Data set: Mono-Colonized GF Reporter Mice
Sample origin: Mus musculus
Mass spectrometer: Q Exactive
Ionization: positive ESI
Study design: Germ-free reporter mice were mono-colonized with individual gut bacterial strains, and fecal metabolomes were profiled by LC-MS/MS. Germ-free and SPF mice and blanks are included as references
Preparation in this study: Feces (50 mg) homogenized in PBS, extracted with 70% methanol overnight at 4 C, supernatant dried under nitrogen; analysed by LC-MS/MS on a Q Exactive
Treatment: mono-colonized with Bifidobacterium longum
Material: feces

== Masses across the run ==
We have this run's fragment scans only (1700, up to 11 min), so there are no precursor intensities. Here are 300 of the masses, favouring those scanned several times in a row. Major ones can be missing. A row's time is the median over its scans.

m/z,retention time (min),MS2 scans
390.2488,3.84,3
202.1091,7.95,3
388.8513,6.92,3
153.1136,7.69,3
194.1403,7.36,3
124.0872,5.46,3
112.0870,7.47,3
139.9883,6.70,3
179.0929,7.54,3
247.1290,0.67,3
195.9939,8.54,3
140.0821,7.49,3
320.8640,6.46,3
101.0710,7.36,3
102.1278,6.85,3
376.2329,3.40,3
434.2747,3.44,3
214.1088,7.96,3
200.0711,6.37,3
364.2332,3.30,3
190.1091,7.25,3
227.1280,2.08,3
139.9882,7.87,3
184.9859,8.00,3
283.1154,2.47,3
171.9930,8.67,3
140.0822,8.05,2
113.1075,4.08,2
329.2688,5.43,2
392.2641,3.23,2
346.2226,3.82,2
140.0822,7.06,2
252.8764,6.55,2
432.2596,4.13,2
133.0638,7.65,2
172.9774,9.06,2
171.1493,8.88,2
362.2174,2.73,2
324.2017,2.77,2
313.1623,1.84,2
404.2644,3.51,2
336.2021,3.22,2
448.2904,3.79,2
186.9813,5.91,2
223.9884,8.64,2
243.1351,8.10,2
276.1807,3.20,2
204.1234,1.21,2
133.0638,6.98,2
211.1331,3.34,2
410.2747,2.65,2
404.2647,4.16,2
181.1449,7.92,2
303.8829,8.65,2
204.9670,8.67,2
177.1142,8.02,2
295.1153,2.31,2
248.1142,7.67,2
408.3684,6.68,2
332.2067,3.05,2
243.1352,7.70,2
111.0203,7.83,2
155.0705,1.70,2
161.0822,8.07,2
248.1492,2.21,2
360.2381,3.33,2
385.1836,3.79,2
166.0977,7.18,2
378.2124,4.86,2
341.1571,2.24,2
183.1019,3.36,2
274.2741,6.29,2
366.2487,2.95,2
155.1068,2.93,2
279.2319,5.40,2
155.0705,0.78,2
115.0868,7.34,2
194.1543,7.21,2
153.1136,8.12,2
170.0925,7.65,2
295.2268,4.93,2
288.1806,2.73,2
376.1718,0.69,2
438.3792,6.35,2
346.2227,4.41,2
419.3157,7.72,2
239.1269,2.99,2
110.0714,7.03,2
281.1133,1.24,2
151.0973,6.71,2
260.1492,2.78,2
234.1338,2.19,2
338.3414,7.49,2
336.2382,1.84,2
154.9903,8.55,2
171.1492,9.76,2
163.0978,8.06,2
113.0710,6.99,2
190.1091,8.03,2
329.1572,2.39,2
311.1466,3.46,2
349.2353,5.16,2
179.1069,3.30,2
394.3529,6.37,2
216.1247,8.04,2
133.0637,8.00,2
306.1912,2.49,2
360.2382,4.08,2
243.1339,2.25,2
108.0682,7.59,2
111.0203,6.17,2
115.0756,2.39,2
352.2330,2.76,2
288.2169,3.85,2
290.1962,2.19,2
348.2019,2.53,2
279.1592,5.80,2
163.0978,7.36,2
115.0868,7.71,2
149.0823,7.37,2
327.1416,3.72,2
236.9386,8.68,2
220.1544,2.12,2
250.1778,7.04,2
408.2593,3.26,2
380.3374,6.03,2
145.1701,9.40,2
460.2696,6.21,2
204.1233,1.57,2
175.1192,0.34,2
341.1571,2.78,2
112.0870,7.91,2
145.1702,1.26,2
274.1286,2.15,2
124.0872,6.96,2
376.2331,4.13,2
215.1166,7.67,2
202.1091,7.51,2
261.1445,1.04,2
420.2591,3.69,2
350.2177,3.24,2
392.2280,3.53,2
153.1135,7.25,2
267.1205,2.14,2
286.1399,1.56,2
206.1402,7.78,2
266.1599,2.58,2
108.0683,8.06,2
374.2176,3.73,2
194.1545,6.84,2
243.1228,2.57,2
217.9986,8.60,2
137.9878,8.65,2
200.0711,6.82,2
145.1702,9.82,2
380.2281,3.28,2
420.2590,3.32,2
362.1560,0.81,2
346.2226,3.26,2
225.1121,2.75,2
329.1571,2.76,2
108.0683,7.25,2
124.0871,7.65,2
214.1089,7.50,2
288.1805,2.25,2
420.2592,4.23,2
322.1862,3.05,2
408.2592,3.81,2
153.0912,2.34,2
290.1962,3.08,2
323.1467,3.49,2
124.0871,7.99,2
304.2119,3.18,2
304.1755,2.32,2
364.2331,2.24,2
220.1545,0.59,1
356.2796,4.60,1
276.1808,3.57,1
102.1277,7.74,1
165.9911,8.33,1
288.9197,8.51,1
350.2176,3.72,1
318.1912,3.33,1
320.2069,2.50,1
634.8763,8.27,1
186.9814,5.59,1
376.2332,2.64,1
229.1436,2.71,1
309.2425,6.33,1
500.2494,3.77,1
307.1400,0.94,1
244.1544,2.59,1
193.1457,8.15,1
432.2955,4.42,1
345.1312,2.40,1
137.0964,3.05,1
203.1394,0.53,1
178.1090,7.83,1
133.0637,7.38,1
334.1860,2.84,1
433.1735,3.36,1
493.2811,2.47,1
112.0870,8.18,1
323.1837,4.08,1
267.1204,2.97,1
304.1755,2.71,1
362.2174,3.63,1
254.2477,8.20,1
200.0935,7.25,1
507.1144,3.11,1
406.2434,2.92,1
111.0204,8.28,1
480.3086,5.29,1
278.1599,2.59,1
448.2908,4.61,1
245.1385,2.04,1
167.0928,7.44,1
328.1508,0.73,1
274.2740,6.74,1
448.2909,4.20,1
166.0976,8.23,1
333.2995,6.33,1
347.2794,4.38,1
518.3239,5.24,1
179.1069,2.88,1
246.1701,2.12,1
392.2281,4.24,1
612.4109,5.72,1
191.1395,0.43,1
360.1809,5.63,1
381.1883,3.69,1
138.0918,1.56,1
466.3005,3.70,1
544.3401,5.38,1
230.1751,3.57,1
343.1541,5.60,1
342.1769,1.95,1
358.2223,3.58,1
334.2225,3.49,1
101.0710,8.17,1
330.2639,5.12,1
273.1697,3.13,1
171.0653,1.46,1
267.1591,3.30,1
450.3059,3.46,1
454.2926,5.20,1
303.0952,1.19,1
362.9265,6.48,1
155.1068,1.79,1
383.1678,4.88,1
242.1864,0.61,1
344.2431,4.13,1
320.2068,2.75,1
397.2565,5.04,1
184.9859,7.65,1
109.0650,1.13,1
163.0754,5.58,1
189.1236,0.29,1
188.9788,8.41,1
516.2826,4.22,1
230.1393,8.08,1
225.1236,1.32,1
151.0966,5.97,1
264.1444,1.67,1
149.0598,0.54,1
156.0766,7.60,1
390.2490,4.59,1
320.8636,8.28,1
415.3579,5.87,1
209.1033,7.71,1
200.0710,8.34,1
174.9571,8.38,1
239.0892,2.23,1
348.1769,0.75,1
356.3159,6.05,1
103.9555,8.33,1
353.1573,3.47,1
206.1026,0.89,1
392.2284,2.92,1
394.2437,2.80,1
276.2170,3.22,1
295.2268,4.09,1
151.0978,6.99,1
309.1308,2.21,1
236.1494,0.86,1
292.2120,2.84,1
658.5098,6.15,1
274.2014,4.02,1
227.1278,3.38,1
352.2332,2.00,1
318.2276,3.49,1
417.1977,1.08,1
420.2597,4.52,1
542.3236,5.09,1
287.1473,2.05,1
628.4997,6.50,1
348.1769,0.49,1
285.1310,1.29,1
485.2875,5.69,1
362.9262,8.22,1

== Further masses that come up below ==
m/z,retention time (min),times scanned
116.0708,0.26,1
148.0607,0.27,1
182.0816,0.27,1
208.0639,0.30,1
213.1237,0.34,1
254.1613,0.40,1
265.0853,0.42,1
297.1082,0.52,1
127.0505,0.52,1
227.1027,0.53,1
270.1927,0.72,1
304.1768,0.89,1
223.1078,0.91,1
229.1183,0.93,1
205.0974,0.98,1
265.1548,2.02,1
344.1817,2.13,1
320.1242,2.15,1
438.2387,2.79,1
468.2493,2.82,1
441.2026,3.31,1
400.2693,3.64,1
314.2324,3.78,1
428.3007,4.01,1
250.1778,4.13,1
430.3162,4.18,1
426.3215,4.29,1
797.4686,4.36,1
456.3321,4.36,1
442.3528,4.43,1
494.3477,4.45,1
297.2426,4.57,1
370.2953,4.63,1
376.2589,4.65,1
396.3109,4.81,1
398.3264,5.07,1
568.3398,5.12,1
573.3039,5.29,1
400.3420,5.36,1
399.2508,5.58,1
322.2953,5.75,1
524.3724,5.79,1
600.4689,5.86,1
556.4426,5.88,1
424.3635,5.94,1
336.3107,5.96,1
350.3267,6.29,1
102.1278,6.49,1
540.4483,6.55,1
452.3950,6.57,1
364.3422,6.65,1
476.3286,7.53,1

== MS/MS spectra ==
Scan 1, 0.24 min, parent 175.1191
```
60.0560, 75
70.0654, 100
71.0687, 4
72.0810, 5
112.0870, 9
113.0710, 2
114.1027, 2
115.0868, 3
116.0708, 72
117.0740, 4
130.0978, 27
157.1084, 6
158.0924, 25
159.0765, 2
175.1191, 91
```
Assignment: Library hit: Arginine; C6H14N4O2; [M+H]+; N=C(N)NCCCC(N)C(=O)O. Belongs to Organic acids and derivatives > Carboxylic acids and derivatives.
Peak assignments:
  175.1191 precursor
  158.0924 C6H12N3O2+ (loss of NH3)
  157.1084 C6H13N4O+ (loss of H2O)
  130.0978 C5H12N3O+ (loss of CH3NO)
  116.0708 C5H10NO2+ from *CCCC(N)C(=O)O
  115.0868 C5H11N2O+ (loss of CH4N2O)
  114.1027 C5H12N3+ (loss of CH3NO2)
  113.0710 C5H9N2O+ (loss of CH6N2O)
  112.0870 C5H10N3+ (loss of CH5NO2)
  72.0810 C4H10N+
  70.0654 C4H8N+

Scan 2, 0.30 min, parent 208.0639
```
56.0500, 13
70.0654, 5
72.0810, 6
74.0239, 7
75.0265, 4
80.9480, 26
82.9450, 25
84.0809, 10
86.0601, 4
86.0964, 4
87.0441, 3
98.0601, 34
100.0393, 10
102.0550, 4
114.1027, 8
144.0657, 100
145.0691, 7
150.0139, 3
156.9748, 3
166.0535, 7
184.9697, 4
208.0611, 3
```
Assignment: Tentatively N-Acetylmethionine sulfoxide, CC(=O)NC(CCS(C)=O)C(=O)O (C7H13NO4S, [M+H]+). Likely class: Carboxylic acids and derivatives.
Ranked candidates for C7H13NO4S [M+H]+:
  N-Acetylmethionine sulfoxide, CC(=O)NC(CCS(C)=O)C(=O)O, p=0.63
  not listed, p=0.37
Peak assignments:
  166.0535 C5H12NO3S+ (loss of C2H2O)
  144.0657 C6H10NO3+ (loss of CH4OS)
  100.0393 C4H6NO2+
  98.0601 C5H8NO+
  84.0809 C5H10N+
  74.0239 C2H4NO2+
  72.0810 C4H10N+
  70.0654 C4H8N+
  56.0500 C3H6N+

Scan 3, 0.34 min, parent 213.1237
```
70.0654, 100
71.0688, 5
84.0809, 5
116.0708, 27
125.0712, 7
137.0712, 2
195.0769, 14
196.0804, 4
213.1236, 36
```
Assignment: Likely Pro-Pro, O=C(O)C1CCCN1C(=O)C1CCCN1 or a close isomer (C10H16N2O3, [M+H]+). Likely class: Carboxylic acids and derivatives.
Peak assignments:
  213.1236 precursor
  125.0712 C6H9N2O+ (loss of C4H8O2)
  116.0708 C5H10NO2+ (loss of C5H7NO)
  84.0809 C5H10N+
  70.0654 C4H8N+

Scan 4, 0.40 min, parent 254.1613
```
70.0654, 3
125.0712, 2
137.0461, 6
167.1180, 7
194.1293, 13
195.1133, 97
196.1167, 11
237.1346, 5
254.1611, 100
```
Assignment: Tentatively Verpacamide A, NC(N)=NCCCC1NC(=O)C2CCCN2C1=O or a related isomer (C11H19N5O2, [M+H]+). Likely class: Carboxylic acids and derivatives.
Peak assignments:
  254.1611 precursor
  237.1346 C11H17N4O2+ (loss of NH3)
  195.1133 C10H15N2O2+ (loss of CH5N3)
  194.1293 C10H16N3O+ (loss of CH4N2O)
  167.1180 C9H15N2O+ (loss of C2H5N3O)
  137.0461 C5H5N4O+

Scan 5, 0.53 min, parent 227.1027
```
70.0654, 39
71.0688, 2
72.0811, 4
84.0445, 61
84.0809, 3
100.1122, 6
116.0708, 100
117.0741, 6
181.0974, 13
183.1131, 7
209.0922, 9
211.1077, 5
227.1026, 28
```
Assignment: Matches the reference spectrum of PyroGlu-Pro. Formula C10H14N2O4, ion [M+H]+, structure C1(C(=O)O)CCCN1C(=O)C1CCC(=O)N1. (Organic acids and derivatives / Carboxylic acids and derivatives).
Peak assignments:
  227.1026 precursor
  209.0922 C10H13N2O3+ (loss of H2O)
  183.1131 C9H15N2O2+ (loss of CO2)
  181.0974 C9H13N2O2+ (loss of CH2O2)
  116.0708 C5H10NO2+
  84.0809 C5H10N+
  84.0445 C4H6NO+ from *C1CCC(=O)N1
  72.0811 C4H10N+
  70.0654 C4H8N+ pyrrolinium (proline/pyrrolidine immonium)

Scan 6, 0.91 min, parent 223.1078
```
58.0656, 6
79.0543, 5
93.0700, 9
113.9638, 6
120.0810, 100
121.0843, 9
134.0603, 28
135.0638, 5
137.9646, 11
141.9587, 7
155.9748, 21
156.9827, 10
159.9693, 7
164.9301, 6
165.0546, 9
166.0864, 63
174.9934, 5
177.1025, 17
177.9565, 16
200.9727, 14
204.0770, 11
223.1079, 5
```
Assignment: Likely Glycyl-phenylalanine, NCC(=O)NC(Cc1ccccc1)C(=O)O or a close isomer (C11H14N2O3, [M+H]+). Likely class: Carboxylic acids and derivatives.
Peak assignments:
  223.1079 precursor
  177.1025 C10H13N2O+ (loss of CH2O2)
  166.0864 C9H12NO2+ (loss of C2H3NO)
  165.0546 C9H9O3+ (loss of C2H6N2)
  134.0603 C8H8NO+ (loss of C3H7NO2)
  120.0810 C8H10N+
  93.0700 C7H9+
  79.0543 C6H7+
  58.0656 C3H8N+

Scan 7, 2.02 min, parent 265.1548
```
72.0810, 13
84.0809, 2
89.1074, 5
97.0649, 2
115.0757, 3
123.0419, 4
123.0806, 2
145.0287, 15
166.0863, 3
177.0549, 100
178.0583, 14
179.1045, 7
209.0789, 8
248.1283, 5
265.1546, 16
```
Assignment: Tentative: Feruloylputrescine (C14H20N2O3, [M+H]+), COc1cc(C=CC(=O)NCCCCN)ccc1O, or a close isomer. Class: Phenylpropanoids and polyketides > Cinnamic acids and derivatives.
Peak assignments:
  265.1546 precursor
  248.1283 C14H18NO3+ (loss of NH3)
  177.0549 C10H9O3+ (loss of C4H12N2)
  145.0287 C9H5O2+
  89.1074 C4H13N2+
  72.0810 C4H10N+

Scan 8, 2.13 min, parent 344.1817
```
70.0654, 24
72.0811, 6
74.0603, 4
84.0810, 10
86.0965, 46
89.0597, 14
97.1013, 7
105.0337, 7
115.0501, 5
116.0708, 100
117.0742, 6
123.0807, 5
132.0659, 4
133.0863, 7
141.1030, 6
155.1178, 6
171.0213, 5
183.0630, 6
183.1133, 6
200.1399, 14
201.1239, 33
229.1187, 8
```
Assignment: Tentatively Asp-Ile-Pro, CCC(C)C(NC(=O)C(N)CC(=O)O)C(=O)N1CCCC1C(=O)O or a related isomer (C15H25N3O6, [M+H]+). Likely class: Carboxylic acids and derivatives.
Peak assignments:
  229.1187 C10H17N2O4+
  201.1239 C9H17N2O3+
  200.1399 C9H18N3O2+
  183.1133 C9H15N2O2+
  155.1178 C8H15N2O+
  141.1030 C7H13N2O+
  133.0863 C6H13O3+
  132.0659 C5H10NO3+
  116.0708 C5H10NO2+
  115.0501 C4H7N2O2+
  105.0337 C7H5O+
  97.1013 C7H13+
  89.0597 C4H9O2+
  86.0965 C5H12N+
  84.0810 C5H10N+
  74.0603 C3H8NO+
  72.0811 C4H10N+
  70.0654 C4H8N+

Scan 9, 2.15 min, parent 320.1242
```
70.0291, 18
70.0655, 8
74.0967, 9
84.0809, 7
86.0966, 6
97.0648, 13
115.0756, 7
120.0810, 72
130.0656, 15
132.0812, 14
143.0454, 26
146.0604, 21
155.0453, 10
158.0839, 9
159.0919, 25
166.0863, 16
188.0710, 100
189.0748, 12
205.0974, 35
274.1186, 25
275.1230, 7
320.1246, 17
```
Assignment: Tentatively aspartyltryptophan, NC(CC(=O)O)C(=O)NC(Cc1c[nH]c2ccccc12)C(=O)O or a related isomer (C15H17N3O5, [M+H]+). Likely class: Carboxylic acids and derivatives.
Ranked candidates for C15H17N3O5 [M+H]+:
  aspartyltryptophan, NC(CC(=O)O)C(=O)NC(Cc1c[nH]c2ccccc12)C(=O)O, p=0.34
  NC(CC(=O)NC(Cc1c[nH]c2ccccc12)C(=O)O)C(=O)O, p=0.03
  not listed, p=0.63
Peak assignments:
  320.1246 precursor
  274.1186 C14H16N3O3+ (loss of CH2O2)
  205.0974 C11H13N2O2+
  188.0710 C11H10NO2+
  166.0863 C9H12NO2+
  159.0919 C10H11N2+
  155.0453 C6H7N2O3+
  146.0604 C9H8NO+
  143.0454 C5H7N2O3+
  132.0812 C9H10N+
  130.0656 C9H8N+
  120.0810 C8H10N+
  115.0756 C6H11O2+
  97.0648 C6H9O+
  86.0966 C5H12N+
  84.0809 C5H10N+
  74.0967 C4H12N+
  70.0655 C4H8N+
  70.0291 C3H4NO+

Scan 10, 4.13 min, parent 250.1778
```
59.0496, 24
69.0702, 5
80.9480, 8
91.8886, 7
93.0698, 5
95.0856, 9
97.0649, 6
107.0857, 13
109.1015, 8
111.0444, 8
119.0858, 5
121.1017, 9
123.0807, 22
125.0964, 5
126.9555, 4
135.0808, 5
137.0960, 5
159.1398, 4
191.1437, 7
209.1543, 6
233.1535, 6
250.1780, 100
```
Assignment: Tentatively 13-aminotridec-8-enoic acid, NCCCCC=CCCCCCCC(=O)O or a related isomer (C13H25NO2, [M+Na]+). Likely class: Fatty Acyls. This ion alone may not settle the call.
Peak assignments:
  250.1780 precursor
  209.1543 C13H21O2+
  191.1437 C13H19O+
  137.0960 C9H13O+
  135.0808 C9H11O+
  125.0964 C8H13O+
  121.1017 C9H13+
  119.0858 C9H11+
  111.0444 C6H7O2+
  109.1015 C8H13+
  107.0857 C8H11+
  97.0649 C6H9O+
  95.0856 C7H11+
  93.0698 C7H9+
  69.0702 C5H9+
  59.0496 C3H7O+

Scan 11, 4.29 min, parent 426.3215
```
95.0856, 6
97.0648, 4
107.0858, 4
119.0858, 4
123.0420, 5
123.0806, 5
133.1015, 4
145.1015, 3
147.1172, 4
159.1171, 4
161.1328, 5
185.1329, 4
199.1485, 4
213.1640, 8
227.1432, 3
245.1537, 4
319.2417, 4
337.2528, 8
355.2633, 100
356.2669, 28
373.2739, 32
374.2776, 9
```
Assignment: [M+NH4]+ of cholic acid (C24H40O5); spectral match. CC(CCC(=O)O)C1CCC2C3C(O)CC4CC(O)CCC4(C)C3CC(O)C12C. (Lipids and lipid-like molecules / Steroids and steroid derivatives).
Peak assignments:
  373.2739 C24H37O3+ (loss of 2 H2O + NH3)
  355.2633 C24H35O2+
  337.2528 C24H33O+
  227.1432 C16H19O+
  213.1640 C16H21+
  199.1485 C15H19+
  185.1329 C14H17+
  161.1328 C12H17+
  159.1171 C12H15+
  147.1172 C11H15+
  145.1015 C11H13+
  133.1015 C10H13+
  119.0858 C9H11+
  107.0858 C8H11+
  95.0856 C7H11+

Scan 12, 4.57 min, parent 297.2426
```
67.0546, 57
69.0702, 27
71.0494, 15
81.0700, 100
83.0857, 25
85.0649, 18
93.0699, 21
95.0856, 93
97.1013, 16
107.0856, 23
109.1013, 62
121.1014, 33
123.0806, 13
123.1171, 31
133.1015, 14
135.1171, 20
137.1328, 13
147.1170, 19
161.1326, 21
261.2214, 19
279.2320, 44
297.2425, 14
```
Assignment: A weak lead: FA 18:1;O2, C18H34O4, [M+H-H2O]+.
Peak assignments:
  297.2425 precursor
  279.2320 C18H31O2+ (loss of H2O)
  261.2214 C18H29O+ (loss of 2 H2O)
  161.1326 C12H17+
  147.1170 C11H15+
  137.1328 C10H17+
  135.1171 C10H15+
  133.1015 C10H13+
  123.1171 C9H15+
  121.1014 C9H13+
  109.1013 C8H13+
  107.0856 C8H11+
  97.1013 C7H13+
  95.0856 C7H11+
  93.0699 C7H9+
  85.0649 C5H9O+
  83.0857 C6H11+
  81.0700 C6H9+
  71.0494 C4H7O+
  69.0702 C5H9+
  67.0546 C5H7+

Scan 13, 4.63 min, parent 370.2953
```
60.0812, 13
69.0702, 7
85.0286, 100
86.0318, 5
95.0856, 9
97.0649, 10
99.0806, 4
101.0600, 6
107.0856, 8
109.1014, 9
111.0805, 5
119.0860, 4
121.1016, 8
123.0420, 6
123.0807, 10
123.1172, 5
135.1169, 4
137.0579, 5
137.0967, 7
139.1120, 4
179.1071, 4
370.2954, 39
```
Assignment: A weak lead: CAR 14:1, C21H40NO4, [M]+.
Peak assignments:
  370.2954 precursor
  137.0967 C9H13O+
  135.1169 C10H15+
  123.1172 C9H15+
  121.1016 C9H13+
  111.0805 C7H11O+
  109.1014 C8H13+
  107.0856 C8H11+
  101.0600 C5H9O2+
  99.0806 C6H11O+
  97.0649 C6H9O+
  95.0856 C7H11+
  85.0286 C4H5O2+
  69.0702 C5H9+
  60.0812 C3H10N+

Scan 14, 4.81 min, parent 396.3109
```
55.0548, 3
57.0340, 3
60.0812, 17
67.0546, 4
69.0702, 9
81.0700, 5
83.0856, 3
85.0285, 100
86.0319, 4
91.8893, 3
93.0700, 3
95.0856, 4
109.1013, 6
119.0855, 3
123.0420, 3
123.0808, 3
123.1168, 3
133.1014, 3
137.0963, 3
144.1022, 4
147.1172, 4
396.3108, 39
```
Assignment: Lipid: CAR 16:2 (C23H41NO4, [M+H]+).
Peak assignments:
  396.3108 precursor
  109.1013 C8H13+
  85.0285 C4H5O2+
  81.0700 C6H9+
  69.0702 C5H9+
  60.0812 C3H10N+

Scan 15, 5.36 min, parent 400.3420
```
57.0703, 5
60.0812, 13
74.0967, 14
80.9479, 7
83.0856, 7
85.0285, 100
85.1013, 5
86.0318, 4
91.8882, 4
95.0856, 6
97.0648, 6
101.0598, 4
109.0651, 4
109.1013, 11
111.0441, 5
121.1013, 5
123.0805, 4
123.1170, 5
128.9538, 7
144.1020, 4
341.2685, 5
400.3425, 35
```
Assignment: Level 3: CAR 16:0 | C23H45NO4 | [M+H]+.
Peak assignments:
  400.3425 precursor
  341.2685 C20H37O4+ (loss of C3H9N)
  144.1020 C7H14NO2+
  123.1170 C9H15+
  121.1013 C9H13+
  111.0441 C6H7O2+
  109.1013 C8H13+
  109.0651 C7H9O+
  101.0598 C5H9O2+
  97.0648 C6H9O+
  95.0856 C7H11+
  85.1013 C6H13+
  85.0285 C4H5O2+
  83.0856 C6H11+
  74.0967 C4H12N+
  60.0812 C3H10N+
  57.0703 C4H9+

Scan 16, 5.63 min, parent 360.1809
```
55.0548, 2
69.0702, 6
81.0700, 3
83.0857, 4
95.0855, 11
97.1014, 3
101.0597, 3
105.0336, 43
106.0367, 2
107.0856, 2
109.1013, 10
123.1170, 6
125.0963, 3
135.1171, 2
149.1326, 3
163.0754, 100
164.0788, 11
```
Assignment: Tentatively Di(propylene glycol) dibenzoate, CC(COCC(C)OC(=O)c1ccccc1)OC(=O)c1ccccc1 (C20H22O5, [M+NH4]+). Likely class: Benzene and substituted derivatives.
Ranked candidates for C20H22O5 [M+NH4]+:
  Di(propylene glycol) dibenzoate, CC(COCC(C)OC(=O)c1ccccc1)OC(=O)c1ccccc1, p=0.60
  2-(2-benzoyloxypropoxy)propyl benzoate, CC(COC(=O)c1ccccc1)OCC(C)OC(=O)c1ccccc1, p=0.14
  2-(1-benzoyloxypropan-2-yloxy)propyl benzoate, CC(COC(=O)c1ccccc1)OC(C)COC(=O)c1ccccc1, p=0.06
  3-(3-benzoyloxypropoxy)propyl benzoate, O=C(OCCCOCCCOC(=O)c1ccccc1)c1ccccc1, p=0.04
  not listed, p=0.16
Peak assignments:
  163.0754 C10H11O2+
  123.1170 C9H15+
  109.1013 C8H13+
  105.0336 C7H5O+
  95.0855 C7H11+
  83.0857 C6H11+
  69.0702 C5H9+

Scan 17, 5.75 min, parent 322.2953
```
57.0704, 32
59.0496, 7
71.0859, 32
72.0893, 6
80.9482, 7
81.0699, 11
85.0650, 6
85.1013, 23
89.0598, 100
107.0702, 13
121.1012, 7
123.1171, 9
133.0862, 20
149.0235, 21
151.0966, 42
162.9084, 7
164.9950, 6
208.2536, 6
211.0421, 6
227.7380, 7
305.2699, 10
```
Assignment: Likely 2-[2-(2-undecoxyethoxy)ethoxy]ethanol, CCCCCCCCCCCOCCOCCOCCO or a close isomer (C17H36O4, [M+NH4]+). Likely class: Organooxygen compounds.
Peak assignments:
  305.2699 C17H37O4+ (loss of NH3)
  151.0966 C6H15O4+
  123.1171 C9H15+
  121.1012 C9H13+
  107.0702 C4H11O3+
  85.1013 C6H13+
  85.0650 C5H9O+
  81.0699 C6H9+
  71.0859 C5H11+
  59.0496 C3H7O+
  57.0704 C4H9+

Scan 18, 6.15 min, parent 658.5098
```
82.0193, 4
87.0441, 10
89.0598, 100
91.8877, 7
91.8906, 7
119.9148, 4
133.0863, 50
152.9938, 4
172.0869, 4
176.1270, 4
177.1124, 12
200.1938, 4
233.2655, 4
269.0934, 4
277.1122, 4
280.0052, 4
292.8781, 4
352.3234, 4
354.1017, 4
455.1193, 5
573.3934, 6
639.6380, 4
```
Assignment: Tentatively C13-Alcohol-10-ethoxylate, CCCCCCCCCCCCCOCCOCCOCCOCCOCCOCCOCCOCCOCCOCCO or a related isomer (C33H68O11, [M+NH4]+). A better scan would help confirm this.
Ranked candidates for C33H68O11 [M+NH4]+:
  C13-Alcohol-10-ethoxylate, CCCCCCCCCCCCCOCCOCCOCCOCCOCCOCCOCCOCCOCCOCCO, p=0.35
  CCCCCCCCOCCOCCOCCOCCOCCOCCOCCOCCOCCOCCOCCCCC, p=0.09
  CCCCCCCOCCOCCOCCOCCOCCOCCOCCOCCOCCOCCOCCCCCC, p=0.08
  CCCCCCCCCCCCOCCOCCCOCCOCCOCCOCCOCCOCCOCCOCCO, p=0.03
  not listed, p=0.45
Peak assignments:
  177.1124 C8H17O4+
  133.0863 C6H13O3+
  89.0598 C4H9O2+
  87.0441 C4H7O2+

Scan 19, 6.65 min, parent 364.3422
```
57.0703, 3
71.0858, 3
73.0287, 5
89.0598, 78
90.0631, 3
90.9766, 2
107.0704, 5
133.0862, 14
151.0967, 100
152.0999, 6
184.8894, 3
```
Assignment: Tentatively 2-[2-(2-tetradecoxyethoxy)ethoxy]ethanol, CCCCCCCCCCCCCCOCCOCCOCCO or a related isomer (C20H42O4, [M+NH4]+). Likely class: Organooxygen compounds.
Peak assignments:
  151.0967 C6H15O4+
  107.0704 C4H11O3+
  73.0287 C3H5O2+

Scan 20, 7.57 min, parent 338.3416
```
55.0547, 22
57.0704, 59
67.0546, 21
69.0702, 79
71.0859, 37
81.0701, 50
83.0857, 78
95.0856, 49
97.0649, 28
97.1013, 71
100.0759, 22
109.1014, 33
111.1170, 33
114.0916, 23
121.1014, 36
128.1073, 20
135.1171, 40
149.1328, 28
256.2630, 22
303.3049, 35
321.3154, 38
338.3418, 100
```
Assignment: C22H43NO, seen as [M+H]+: FA 22:1 amide. Compound class: fatty acid amide.
Peak assignments:
  338.3418 precursor
  321.3154 C22H41O+ (loss of NH3)
  303.3049 C22H39+ (loss of H2O + NH3)
  149.1328 C11H17+
  135.1171 C10H15+
  128.1073 C7H14NO+
  121.1014 C9H13+
  114.0916 C6H12NO+
  111.1170 C8H15+
  109.1014 C8H13+
  100.0759 C5H10NO+
  97.1013 C7H13+
  97.0649 C6H9O+
  95.0856 C7H11+
  83.0857 C6H11+
  81.0701 C6H9+
  71.0859 C5H11+
  69.0702 C5H9+
  67.0546 C5H7+
  57.0704 C4H9+
  55.0547 C4H7+

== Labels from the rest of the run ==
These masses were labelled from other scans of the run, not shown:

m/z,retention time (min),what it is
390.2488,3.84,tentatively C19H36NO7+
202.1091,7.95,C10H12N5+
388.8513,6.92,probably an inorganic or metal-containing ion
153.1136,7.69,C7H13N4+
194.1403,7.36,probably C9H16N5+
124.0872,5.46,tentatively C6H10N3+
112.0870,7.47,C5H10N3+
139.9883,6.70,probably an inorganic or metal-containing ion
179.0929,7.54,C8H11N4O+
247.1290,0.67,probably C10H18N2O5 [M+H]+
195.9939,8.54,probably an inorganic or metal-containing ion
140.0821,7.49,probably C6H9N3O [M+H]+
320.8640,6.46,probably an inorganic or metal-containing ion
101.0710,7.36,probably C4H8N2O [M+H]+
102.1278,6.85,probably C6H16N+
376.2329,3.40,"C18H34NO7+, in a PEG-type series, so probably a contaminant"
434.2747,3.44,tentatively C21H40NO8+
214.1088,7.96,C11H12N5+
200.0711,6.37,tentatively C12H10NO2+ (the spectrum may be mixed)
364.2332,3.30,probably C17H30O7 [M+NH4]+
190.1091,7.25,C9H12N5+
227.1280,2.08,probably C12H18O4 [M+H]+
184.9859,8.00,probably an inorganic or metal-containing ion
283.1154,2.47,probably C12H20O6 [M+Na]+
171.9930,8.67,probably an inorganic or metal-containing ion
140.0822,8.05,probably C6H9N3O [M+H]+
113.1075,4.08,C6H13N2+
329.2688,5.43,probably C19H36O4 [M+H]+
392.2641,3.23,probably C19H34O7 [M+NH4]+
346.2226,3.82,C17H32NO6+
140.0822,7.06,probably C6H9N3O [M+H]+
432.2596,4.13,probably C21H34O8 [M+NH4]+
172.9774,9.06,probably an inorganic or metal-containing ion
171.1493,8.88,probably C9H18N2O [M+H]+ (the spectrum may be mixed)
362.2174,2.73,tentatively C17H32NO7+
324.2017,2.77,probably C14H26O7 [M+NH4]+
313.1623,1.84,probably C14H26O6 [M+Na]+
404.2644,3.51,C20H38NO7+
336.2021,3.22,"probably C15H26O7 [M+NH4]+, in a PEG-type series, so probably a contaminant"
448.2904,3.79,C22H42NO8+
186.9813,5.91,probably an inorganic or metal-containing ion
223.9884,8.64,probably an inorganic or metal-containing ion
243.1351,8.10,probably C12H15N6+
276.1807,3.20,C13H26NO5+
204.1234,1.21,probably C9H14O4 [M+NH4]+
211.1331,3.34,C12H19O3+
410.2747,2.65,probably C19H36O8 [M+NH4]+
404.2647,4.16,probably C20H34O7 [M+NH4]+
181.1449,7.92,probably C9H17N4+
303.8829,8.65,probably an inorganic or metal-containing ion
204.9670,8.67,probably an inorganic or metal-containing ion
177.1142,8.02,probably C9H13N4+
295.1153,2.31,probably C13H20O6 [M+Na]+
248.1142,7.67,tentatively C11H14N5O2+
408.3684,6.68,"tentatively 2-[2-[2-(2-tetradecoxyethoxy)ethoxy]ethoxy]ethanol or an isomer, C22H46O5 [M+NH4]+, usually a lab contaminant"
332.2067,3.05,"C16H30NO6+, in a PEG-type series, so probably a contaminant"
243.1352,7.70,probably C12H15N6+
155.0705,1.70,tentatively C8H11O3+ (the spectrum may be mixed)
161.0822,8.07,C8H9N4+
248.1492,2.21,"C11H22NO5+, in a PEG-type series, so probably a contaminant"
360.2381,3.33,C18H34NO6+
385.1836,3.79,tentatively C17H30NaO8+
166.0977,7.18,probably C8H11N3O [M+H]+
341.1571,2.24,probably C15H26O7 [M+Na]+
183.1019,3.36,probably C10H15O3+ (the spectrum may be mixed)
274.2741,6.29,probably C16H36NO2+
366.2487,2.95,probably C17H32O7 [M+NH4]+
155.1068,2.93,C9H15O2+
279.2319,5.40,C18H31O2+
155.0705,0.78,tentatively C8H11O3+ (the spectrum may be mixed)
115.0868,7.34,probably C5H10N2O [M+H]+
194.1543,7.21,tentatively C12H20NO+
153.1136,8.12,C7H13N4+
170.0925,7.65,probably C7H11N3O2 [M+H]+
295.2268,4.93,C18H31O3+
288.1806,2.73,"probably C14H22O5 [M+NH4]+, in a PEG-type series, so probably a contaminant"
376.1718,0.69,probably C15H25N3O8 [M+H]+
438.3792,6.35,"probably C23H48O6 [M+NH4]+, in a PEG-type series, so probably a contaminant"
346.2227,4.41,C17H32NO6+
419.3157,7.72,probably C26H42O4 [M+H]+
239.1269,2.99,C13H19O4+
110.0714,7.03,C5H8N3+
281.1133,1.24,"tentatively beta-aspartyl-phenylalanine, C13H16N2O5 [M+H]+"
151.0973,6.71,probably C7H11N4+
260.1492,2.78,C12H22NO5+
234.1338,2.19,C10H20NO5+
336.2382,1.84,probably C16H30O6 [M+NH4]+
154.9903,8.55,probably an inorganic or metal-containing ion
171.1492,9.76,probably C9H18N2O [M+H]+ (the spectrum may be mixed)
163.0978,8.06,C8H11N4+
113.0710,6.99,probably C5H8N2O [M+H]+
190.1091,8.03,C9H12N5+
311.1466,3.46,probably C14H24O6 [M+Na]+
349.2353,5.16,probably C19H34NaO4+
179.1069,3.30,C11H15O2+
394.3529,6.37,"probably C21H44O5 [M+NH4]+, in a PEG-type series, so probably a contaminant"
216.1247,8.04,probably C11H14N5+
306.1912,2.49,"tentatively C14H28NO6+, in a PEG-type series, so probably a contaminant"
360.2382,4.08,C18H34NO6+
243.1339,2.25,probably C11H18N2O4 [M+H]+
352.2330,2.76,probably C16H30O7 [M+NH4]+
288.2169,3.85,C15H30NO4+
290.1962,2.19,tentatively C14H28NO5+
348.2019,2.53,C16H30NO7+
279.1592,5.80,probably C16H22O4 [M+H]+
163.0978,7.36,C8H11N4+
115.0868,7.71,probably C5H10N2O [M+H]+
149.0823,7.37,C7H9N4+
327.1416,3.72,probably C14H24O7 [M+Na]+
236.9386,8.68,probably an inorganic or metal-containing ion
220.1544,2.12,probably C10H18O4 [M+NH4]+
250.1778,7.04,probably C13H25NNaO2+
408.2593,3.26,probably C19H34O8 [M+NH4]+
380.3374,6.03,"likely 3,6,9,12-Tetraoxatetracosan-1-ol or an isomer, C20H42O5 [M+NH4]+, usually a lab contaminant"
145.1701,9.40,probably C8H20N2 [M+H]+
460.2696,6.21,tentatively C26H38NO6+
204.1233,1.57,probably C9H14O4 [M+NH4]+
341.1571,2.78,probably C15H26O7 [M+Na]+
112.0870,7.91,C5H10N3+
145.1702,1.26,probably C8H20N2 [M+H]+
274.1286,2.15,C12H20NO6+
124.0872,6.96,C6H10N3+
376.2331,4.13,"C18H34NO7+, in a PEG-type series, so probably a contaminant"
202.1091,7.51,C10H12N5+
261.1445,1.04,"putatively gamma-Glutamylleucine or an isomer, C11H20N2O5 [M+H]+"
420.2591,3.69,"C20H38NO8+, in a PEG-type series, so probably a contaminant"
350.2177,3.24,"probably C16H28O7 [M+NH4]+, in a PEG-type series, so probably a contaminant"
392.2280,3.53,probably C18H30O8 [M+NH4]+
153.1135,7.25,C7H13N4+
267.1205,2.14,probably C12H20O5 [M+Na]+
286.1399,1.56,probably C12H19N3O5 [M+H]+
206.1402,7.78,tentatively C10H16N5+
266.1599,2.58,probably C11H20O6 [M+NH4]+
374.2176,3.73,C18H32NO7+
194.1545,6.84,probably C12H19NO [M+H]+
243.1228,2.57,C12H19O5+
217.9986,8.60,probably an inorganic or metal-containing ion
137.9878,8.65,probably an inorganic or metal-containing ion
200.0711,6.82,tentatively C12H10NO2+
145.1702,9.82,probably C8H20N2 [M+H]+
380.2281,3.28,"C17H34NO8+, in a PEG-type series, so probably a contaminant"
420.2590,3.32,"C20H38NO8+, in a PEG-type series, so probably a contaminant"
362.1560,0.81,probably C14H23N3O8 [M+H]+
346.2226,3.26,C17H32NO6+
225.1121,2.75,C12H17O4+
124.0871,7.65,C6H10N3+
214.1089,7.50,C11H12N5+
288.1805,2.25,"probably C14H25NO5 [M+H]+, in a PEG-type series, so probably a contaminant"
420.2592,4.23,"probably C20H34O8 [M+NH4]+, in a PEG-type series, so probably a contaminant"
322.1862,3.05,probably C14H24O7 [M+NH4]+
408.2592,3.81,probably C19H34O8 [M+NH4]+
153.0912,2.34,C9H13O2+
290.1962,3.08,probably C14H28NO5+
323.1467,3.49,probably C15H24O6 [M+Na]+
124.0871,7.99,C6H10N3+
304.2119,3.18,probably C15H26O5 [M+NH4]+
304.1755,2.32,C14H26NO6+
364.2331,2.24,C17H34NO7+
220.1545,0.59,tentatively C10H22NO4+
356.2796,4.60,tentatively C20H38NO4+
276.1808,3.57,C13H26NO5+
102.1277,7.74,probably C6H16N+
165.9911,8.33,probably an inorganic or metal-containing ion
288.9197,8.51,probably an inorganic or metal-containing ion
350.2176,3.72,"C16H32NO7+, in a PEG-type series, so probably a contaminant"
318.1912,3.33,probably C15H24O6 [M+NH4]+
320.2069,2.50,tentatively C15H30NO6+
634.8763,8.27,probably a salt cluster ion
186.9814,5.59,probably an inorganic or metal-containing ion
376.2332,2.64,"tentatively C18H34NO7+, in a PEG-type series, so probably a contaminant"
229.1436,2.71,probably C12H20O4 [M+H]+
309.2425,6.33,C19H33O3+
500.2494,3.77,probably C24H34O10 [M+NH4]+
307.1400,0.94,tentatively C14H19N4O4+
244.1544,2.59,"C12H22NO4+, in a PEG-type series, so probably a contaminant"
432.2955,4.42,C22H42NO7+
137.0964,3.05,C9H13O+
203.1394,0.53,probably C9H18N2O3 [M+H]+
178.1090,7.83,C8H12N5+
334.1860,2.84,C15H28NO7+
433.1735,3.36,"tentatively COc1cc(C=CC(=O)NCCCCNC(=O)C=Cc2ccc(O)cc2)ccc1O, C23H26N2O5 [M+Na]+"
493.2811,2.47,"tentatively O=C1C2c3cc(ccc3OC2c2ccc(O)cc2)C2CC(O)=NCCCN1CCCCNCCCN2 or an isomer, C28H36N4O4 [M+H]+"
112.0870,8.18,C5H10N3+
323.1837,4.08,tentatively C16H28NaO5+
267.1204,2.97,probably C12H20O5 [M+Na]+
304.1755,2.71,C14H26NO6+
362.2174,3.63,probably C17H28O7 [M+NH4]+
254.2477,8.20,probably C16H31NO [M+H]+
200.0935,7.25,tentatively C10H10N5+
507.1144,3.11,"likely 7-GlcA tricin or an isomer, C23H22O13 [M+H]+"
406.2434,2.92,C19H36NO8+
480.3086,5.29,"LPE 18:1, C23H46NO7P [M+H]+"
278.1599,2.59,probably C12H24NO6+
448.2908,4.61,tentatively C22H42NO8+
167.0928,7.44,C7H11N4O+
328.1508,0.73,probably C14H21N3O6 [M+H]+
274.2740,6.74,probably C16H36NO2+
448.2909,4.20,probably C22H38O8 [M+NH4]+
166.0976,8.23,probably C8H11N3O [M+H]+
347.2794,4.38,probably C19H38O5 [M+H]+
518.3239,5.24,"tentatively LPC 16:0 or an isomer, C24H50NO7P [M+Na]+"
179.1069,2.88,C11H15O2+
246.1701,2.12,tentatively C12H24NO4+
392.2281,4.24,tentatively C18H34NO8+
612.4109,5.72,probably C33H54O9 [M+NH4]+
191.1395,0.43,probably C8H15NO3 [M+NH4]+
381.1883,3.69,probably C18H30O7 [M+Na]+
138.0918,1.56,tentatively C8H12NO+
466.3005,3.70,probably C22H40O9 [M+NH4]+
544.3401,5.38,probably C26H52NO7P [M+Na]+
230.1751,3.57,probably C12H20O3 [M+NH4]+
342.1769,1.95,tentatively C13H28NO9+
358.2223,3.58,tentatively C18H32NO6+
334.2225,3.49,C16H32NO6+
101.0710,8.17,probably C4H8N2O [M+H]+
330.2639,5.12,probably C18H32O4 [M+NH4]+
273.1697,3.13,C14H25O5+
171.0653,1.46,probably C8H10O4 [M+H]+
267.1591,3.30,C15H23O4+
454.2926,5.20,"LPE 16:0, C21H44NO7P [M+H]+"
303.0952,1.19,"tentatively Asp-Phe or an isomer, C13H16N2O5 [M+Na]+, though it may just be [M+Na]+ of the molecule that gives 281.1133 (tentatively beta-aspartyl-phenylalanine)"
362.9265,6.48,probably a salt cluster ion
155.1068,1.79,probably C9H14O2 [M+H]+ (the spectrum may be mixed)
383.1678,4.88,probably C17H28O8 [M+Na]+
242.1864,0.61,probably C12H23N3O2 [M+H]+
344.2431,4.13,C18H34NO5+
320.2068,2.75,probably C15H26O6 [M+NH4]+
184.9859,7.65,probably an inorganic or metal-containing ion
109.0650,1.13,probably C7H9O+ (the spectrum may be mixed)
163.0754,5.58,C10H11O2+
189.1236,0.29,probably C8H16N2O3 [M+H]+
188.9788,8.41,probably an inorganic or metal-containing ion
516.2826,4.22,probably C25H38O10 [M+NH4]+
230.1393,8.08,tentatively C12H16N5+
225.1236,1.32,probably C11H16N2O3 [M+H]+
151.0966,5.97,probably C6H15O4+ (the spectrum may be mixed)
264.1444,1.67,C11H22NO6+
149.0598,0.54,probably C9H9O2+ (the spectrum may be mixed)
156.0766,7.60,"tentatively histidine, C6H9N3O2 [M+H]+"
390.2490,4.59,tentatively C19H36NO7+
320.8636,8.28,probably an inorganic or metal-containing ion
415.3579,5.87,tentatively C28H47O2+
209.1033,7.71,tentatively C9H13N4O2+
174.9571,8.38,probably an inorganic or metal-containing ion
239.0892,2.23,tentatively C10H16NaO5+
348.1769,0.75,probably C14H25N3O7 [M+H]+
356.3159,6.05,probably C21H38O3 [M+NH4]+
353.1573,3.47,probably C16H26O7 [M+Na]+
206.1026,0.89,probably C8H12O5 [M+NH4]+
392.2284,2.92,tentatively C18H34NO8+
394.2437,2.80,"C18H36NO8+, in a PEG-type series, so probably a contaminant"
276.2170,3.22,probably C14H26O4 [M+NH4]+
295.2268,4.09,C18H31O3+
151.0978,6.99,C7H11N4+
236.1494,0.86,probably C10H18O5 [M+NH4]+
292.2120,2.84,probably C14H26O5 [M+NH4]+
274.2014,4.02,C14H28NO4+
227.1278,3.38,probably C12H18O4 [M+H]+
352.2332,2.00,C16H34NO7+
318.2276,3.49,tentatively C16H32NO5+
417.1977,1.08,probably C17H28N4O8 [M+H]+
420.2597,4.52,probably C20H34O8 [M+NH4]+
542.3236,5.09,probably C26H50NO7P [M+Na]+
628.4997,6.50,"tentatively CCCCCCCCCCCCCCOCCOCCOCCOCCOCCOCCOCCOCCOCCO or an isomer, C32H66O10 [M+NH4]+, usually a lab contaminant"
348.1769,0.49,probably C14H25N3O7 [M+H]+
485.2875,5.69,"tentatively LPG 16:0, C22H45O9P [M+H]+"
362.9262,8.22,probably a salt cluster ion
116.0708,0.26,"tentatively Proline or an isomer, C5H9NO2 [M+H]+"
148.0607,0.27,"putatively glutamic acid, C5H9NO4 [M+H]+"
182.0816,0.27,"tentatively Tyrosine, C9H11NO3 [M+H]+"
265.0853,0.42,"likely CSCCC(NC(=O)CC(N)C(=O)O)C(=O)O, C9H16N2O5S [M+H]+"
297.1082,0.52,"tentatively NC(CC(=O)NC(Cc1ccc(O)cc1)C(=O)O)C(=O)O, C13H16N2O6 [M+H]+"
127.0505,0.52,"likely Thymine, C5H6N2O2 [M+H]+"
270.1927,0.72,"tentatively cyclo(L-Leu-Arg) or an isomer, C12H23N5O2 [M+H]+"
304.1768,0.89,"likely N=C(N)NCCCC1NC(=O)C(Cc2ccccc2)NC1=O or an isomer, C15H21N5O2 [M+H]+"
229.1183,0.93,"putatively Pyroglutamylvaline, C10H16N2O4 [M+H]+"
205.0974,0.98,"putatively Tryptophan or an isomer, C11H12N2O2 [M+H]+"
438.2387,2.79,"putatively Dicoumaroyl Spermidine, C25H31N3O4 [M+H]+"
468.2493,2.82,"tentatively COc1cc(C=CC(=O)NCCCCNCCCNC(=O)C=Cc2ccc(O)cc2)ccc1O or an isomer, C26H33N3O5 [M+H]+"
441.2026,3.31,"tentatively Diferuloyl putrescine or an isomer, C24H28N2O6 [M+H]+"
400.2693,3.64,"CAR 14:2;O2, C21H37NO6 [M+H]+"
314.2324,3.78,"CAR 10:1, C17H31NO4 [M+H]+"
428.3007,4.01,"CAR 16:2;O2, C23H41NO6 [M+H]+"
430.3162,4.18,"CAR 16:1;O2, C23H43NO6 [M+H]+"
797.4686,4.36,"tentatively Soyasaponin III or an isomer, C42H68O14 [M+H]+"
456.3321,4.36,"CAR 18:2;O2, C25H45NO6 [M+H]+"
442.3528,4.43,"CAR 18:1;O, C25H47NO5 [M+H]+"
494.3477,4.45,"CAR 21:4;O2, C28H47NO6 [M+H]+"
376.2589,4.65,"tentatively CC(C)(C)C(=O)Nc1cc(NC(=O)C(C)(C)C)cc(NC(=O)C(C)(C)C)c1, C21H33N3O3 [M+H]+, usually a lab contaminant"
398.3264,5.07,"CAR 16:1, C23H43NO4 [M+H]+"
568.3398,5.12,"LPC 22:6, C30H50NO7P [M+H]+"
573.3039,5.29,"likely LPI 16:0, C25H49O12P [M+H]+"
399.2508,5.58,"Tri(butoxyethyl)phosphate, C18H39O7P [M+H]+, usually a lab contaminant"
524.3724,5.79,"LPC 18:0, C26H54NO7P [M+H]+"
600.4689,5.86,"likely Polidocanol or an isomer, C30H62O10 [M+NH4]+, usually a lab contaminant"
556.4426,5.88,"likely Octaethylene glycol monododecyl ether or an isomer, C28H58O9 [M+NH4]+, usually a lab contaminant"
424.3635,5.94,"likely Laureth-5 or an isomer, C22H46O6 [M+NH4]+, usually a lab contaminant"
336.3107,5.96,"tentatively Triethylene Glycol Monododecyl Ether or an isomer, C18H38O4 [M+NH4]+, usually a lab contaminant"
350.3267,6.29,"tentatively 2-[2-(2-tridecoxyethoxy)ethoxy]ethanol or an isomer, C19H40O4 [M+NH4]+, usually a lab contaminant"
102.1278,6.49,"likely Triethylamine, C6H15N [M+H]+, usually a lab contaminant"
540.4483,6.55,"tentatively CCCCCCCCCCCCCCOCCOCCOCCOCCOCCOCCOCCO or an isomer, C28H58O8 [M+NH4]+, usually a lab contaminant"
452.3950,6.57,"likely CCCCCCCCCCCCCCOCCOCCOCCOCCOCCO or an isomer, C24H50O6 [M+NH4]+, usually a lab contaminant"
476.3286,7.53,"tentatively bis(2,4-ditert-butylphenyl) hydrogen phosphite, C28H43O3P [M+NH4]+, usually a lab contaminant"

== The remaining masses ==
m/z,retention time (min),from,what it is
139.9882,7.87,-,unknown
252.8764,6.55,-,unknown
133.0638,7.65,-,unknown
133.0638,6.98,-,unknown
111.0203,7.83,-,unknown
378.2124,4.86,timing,probably [M+NH4]+ of the molecule that gives 383.1678 (C17H28O8)
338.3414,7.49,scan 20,"putatively FA 22:1 amide, C22H43NO [M+H]+, usually a lab contaminant"
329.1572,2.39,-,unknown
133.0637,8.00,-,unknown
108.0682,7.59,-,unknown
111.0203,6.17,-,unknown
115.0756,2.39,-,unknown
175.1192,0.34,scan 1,"putatively Arginine, C6H14N4O2 [M+H]+"
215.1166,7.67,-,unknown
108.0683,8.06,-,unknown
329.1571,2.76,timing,probably [M+Na]+ of the molecule that gives 324.2017 (C14H26O7)
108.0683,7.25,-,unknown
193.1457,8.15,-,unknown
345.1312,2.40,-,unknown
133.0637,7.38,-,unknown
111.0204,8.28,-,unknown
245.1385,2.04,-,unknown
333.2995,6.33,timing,"probably [M+H]+ of the molecule that gives 350.3267 (tentatively 2-[2-(2-tridecoxyethoxy)ethoxy]ethanol or an isomer), usually a lab contaminant"
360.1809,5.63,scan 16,"tentatively Di(propylene glycol) dibenzoate, C20H22O5 [M+NH4]+, usually a lab contaminant"
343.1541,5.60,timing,"probably [M+H]+ of the molecule that gives 360.1809 (tentatively Di(propylene glycol) dibenzoate), usually a lab contaminant"
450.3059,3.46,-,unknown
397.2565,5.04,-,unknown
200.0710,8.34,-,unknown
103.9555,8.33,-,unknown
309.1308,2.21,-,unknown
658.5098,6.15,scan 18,"tentatively C13-Alcohol-10-ethoxylate or an isomer, C33H68O11 [M+NH4]+, usually a lab contaminant"
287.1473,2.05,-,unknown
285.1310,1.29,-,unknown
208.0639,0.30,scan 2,"tentatively N-Acetylmethionine sulfoxide, C7H13NO4S [M+H]+"
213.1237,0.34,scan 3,"likely Pro-Pro or an isomer, C10H16N2O3 [M+H]+"
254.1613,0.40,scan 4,"tentatively Verpacamide A or an isomer, C11H19N5O2 [M+H]+"
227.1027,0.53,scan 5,"putatively PyroGlu-Pro, C10H14N2O4 [M+H]+"
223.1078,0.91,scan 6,"likely Glycyl-phenylalanine or an isomer, C11H14N2O3 [M+H]+"
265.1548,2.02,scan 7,"tentatively Feruloylputrescine or an isomer, C14H20N2O3 [M+H]+"
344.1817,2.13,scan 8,"tentatively Asp-Ile-Pro or an isomer, C15H25N3O6 [M+H]+"
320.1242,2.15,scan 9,"tentatively aspartyltryptophan or an isomer, C15H17N3O5 [M+H]+"
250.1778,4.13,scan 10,"tentatively 13-aminotridec-8-enoic acid or an isomer, C13H25NO2 [M+Na]+"
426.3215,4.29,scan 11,"putatively cholic acid, C24H40O5 [M+NH4]+"
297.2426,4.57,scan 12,"tentatively FA 18:1;O2, C18H34O4 [M+H-H2O]+"
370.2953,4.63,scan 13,"tentatively CAR 14:1, C21H40NO4 [M]+"
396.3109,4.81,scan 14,"CAR 16:2, C23H41NO4 [M+H]+"
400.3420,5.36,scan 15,"CAR 16:0, C23H45NO4 [M+H]+"
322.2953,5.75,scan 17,"likely 2-[2-(2-undecoxyethoxy)ethoxy]ethanol or an isomer, C17H36O4 [M+NH4]+, usually a lab contaminant"
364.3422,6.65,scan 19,"tentatively 2-[2-(2-tetradecoxyethoxy)ethoxy]ethanol or an isomer, C20H42O4 [M+NH4]+, usually a lab contaminant"

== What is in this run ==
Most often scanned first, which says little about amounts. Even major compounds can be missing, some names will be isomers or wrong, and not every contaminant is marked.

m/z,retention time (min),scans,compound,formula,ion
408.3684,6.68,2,"tentatively 2-[2-[2-(2-tetradecoxyethoxy)ethoxy]ethoxy]ethanol or an isomer, usually a lab contaminant",C22H46O5,[M+NH4]+
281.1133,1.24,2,tentatively beta-aspartyl-phenylalanine,C13H16N2O5,[M+H]+
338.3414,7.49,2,"putatively FA 22:1 amide, usually a lab contaminant",C22H43NO,[M+H]+
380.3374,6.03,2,"likely 3,6,9,12-Tetraoxatetracosan-1-ol or an isomer, usually a lab contaminant",C20H42O5,[M+NH4]+
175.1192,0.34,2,putatively Arginine,C6H14N4O2,[M+H]+
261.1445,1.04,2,putatively gamma-Glutamylleucine or an isomer,C11H20N2O5,[M+H]+
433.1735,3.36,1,tentatively COc1cc(C=CC(=O)NCCCCNC(=O)C=Cc2ccc(O)cc2)ccc1O,C23H26N2O5,[M+Na]+
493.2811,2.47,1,tentatively O=C1C2c3cc(ccc3OC2c2ccc(O)cc2)C2CC(O)=NCCCN1CCCCNCCCN2 or an isomer,C28H36N4O4,[M+H]+
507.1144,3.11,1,likely 7-GlcA tricin or an isomer,C23H22O13,[M+H]+
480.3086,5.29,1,LPE 18:1,C23H46NO7P,[M+H]+
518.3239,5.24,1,tentatively LPC 16:0 or an isomer,C24H50NO7P,[M+Na]+
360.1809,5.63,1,"tentatively Di(propylene glycol) dibenzoate, usually a lab contaminant",C20H22O5,[M+NH4]+
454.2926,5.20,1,LPE 16:0,C21H44NO7P,[M+H]+
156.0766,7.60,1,tentatively histidine,C6H9N3O2,[M+H]+
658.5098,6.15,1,"tentatively C13-Alcohol-10-ethoxylate or an isomer, usually a lab contaminant",C33H68O11,[M+NH4]+
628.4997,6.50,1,"tentatively CCCCCCCCCCCCCCOCCOCCOCCOCCOCCOCCOCCOCCOCCO or an isomer, usually a lab contaminant",C32H66O10,[M+NH4]+
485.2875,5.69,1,tentatively LPG 16:0,C22H45O9P,[M+H]+
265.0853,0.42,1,likely CSCCC(NC(=O)CC(N)C(=O)O)C(=O)O,C9H16N2O5S,[M+H]+
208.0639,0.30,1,tentatively N-Acetylmethionine sulfoxide,C7H13NO4S,[M+H]+
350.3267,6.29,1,"tentatively 2-[2-(2-tridecoxyethoxy)ethoxy]ethanol or an isomer, usually a lab contaminant",C19H40O4,[M+NH4]+
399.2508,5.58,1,"Tri(butoxyethyl)phosphate, usually a lab contaminant",C18H39O7P,[M+H]+
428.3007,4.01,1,CAR 16:2;O2,C23H41NO6,[M+H]+
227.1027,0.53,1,putatively PyroGlu-Pro,C10H14N2O4,[M+H]+
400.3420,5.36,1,CAR 16:0,C23H45NO4,[M+H]+
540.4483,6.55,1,"tentatively CCCCCCCCCCCCCCOCCOCCOCCOCCOCCOCCOCCO or an isomer, usually a lab contaminant",C28H58O8,[M+NH4]+
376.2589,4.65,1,"tentatively CC(C)(C)C(=O)Nc1cc(NC(=O)C(C)(C)C)cc(NC(=O)C(C)(C)C)c1, usually a lab contaminant",C21H33N3O3,[M+H]+
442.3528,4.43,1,CAR 18:1;O,C25H47NO5,[M+H]+
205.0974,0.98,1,putatively Tryptophan or an isomer,C11H12N2O2,[M+H]+
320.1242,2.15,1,tentatively aspartyltryptophan or an isomer,C15H17N3O5,[M+H]+
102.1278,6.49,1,"likely Triethylamine, usually a lab contaminant",C6H15N,[M+H]+
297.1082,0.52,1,tentatively NC(CC(=O)NC(Cc1ccc(O)cc1)C(=O)O)C(=O)O,C13H16N2O6,[M+H]+
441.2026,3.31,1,tentatively Diferuloyl putrescine or an isomer,C24H28N2O6,[M+H]+
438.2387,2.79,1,putatively Dicoumaroyl Spermidine,C25H31N3O4,[M+H]+
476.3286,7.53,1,"tentatively bis(2,4-ditert-butylphenyl) hydrogen phosphite, usually a lab contaminant",C28H43O3P,[M+NH4]+
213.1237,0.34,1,likely Pro-Pro or an isomer,C10H16N2O3,[M+H]+
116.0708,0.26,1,tentatively Proline or an isomer,C5H9NO2,[M+H]+
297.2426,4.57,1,tentatively FA 18:1;O2,C18H34O4,[M+H-H2O]+
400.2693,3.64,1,CAR 14:2;O2,C21H37NO6,[M+H]+
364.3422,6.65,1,"tentatively 2-[2-(2-tetradecoxyethoxy)ethoxy]ethanol or an isomer, usually a lab contaminant",C20H42O4,[M+NH4]+
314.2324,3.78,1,CAR 10:1,C17H31NO4,[M+H]+
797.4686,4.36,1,tentatively Soyasaponin III or an isomer,C42H68O14,[M+H]+
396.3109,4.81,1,CAR 16:2,C23H41NO4,[M+H]+
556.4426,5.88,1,"likely Octaethylene glycol monododecyl ether or an isomer, usually a lab contaminant",C28H58O9,[M+NH4]+
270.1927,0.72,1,tentatively cyclo(L-Leu-Arg) or an isomer,C12H23N5O2,[M+H]+
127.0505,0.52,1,likely Thymine,C5H6N2O2,[M+H]+
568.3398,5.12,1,LPC 22:6,C30H50NO7P,[M+H]+
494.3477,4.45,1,CAR 21:4;O2,C28H47NO6,[M+H]+
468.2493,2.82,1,tentatively COc1cc(C=CC(=O)NCCCCNCCCNC(=O)C=Cc2ccc(O)cc2)ccc1O or an isomer,C26H33N3O5,[M+H]+
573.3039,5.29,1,likely LPI 16:0,C25H49O12P,[M+H]+
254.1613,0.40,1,tentatively Verpacamide A or an isomer,C11H19N5O2,[M+H]+
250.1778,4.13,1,tentatively 13-aminotridec-8-enoic acid or an isomer,C13H25NO2,[M+Na]+
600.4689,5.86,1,"likely Polidocanol or an isomer, usually a lab contaminant",C30H62O10,[M+NH4]+
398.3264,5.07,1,CAR 16:1,C23H43NO4,[M+H]+
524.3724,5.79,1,LPC 18:0,C26H54NO7P,[M+H]+
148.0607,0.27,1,putatively glutamic acid,C5H9NO4,[M+H]+
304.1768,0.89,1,likely N=C(N)NCCCC1NC(=O)C(Cc2ccccc2)NC1=O or an isomer,C15H21N5O2,[M+H]+
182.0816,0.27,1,tentatively Tyrosine,C9H11NO3,[M+H]+
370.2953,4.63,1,tentatively CAR 14:1,C21H40NO4,[M]+
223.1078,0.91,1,likely Glycyl-phenylalanine or an isomer,C11H14N2O3,[M+H]+
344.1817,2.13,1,tentatively Asp-Ile-Pro or an isomer,C15H25N3O6,[M+H]+
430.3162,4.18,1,CAR 16:1;O2,C23H43NO6,[M+H]+
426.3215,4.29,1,putatively cholic acid,C24H40O5,[M+NH4]+
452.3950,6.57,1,"likely CCCCCCCCCCCCCCOCCOCCOCCOCCOCCO or an isomer, usually a lab contaminant",C24H50O6,[M+NH4]+
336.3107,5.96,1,"tentatively Triethylene Glycol Monododecyl Ether or an isomer, usually a lab contaminant",C18H38O4,[M+NH4]+
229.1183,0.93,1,putatively Pyroglutamylvaline,C10H16N2O4,[M+H]+
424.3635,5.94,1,"likely Laureth-5 or an isomer, usually a lab contaminant",C22H46O6,[M+NH4]+
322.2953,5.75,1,"likely 2-[2-(2-undecoxyethoxy)ethoxy]ethanol or an isomer, usually a lab contaminant",C17H36O4,[M+NH4]+
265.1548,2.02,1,tentatively Feruloylputrescine or an isomer,C14H20N2O3,[M+H]+
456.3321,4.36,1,CAR 18:2;O2,C25H45NO6,[M+H]+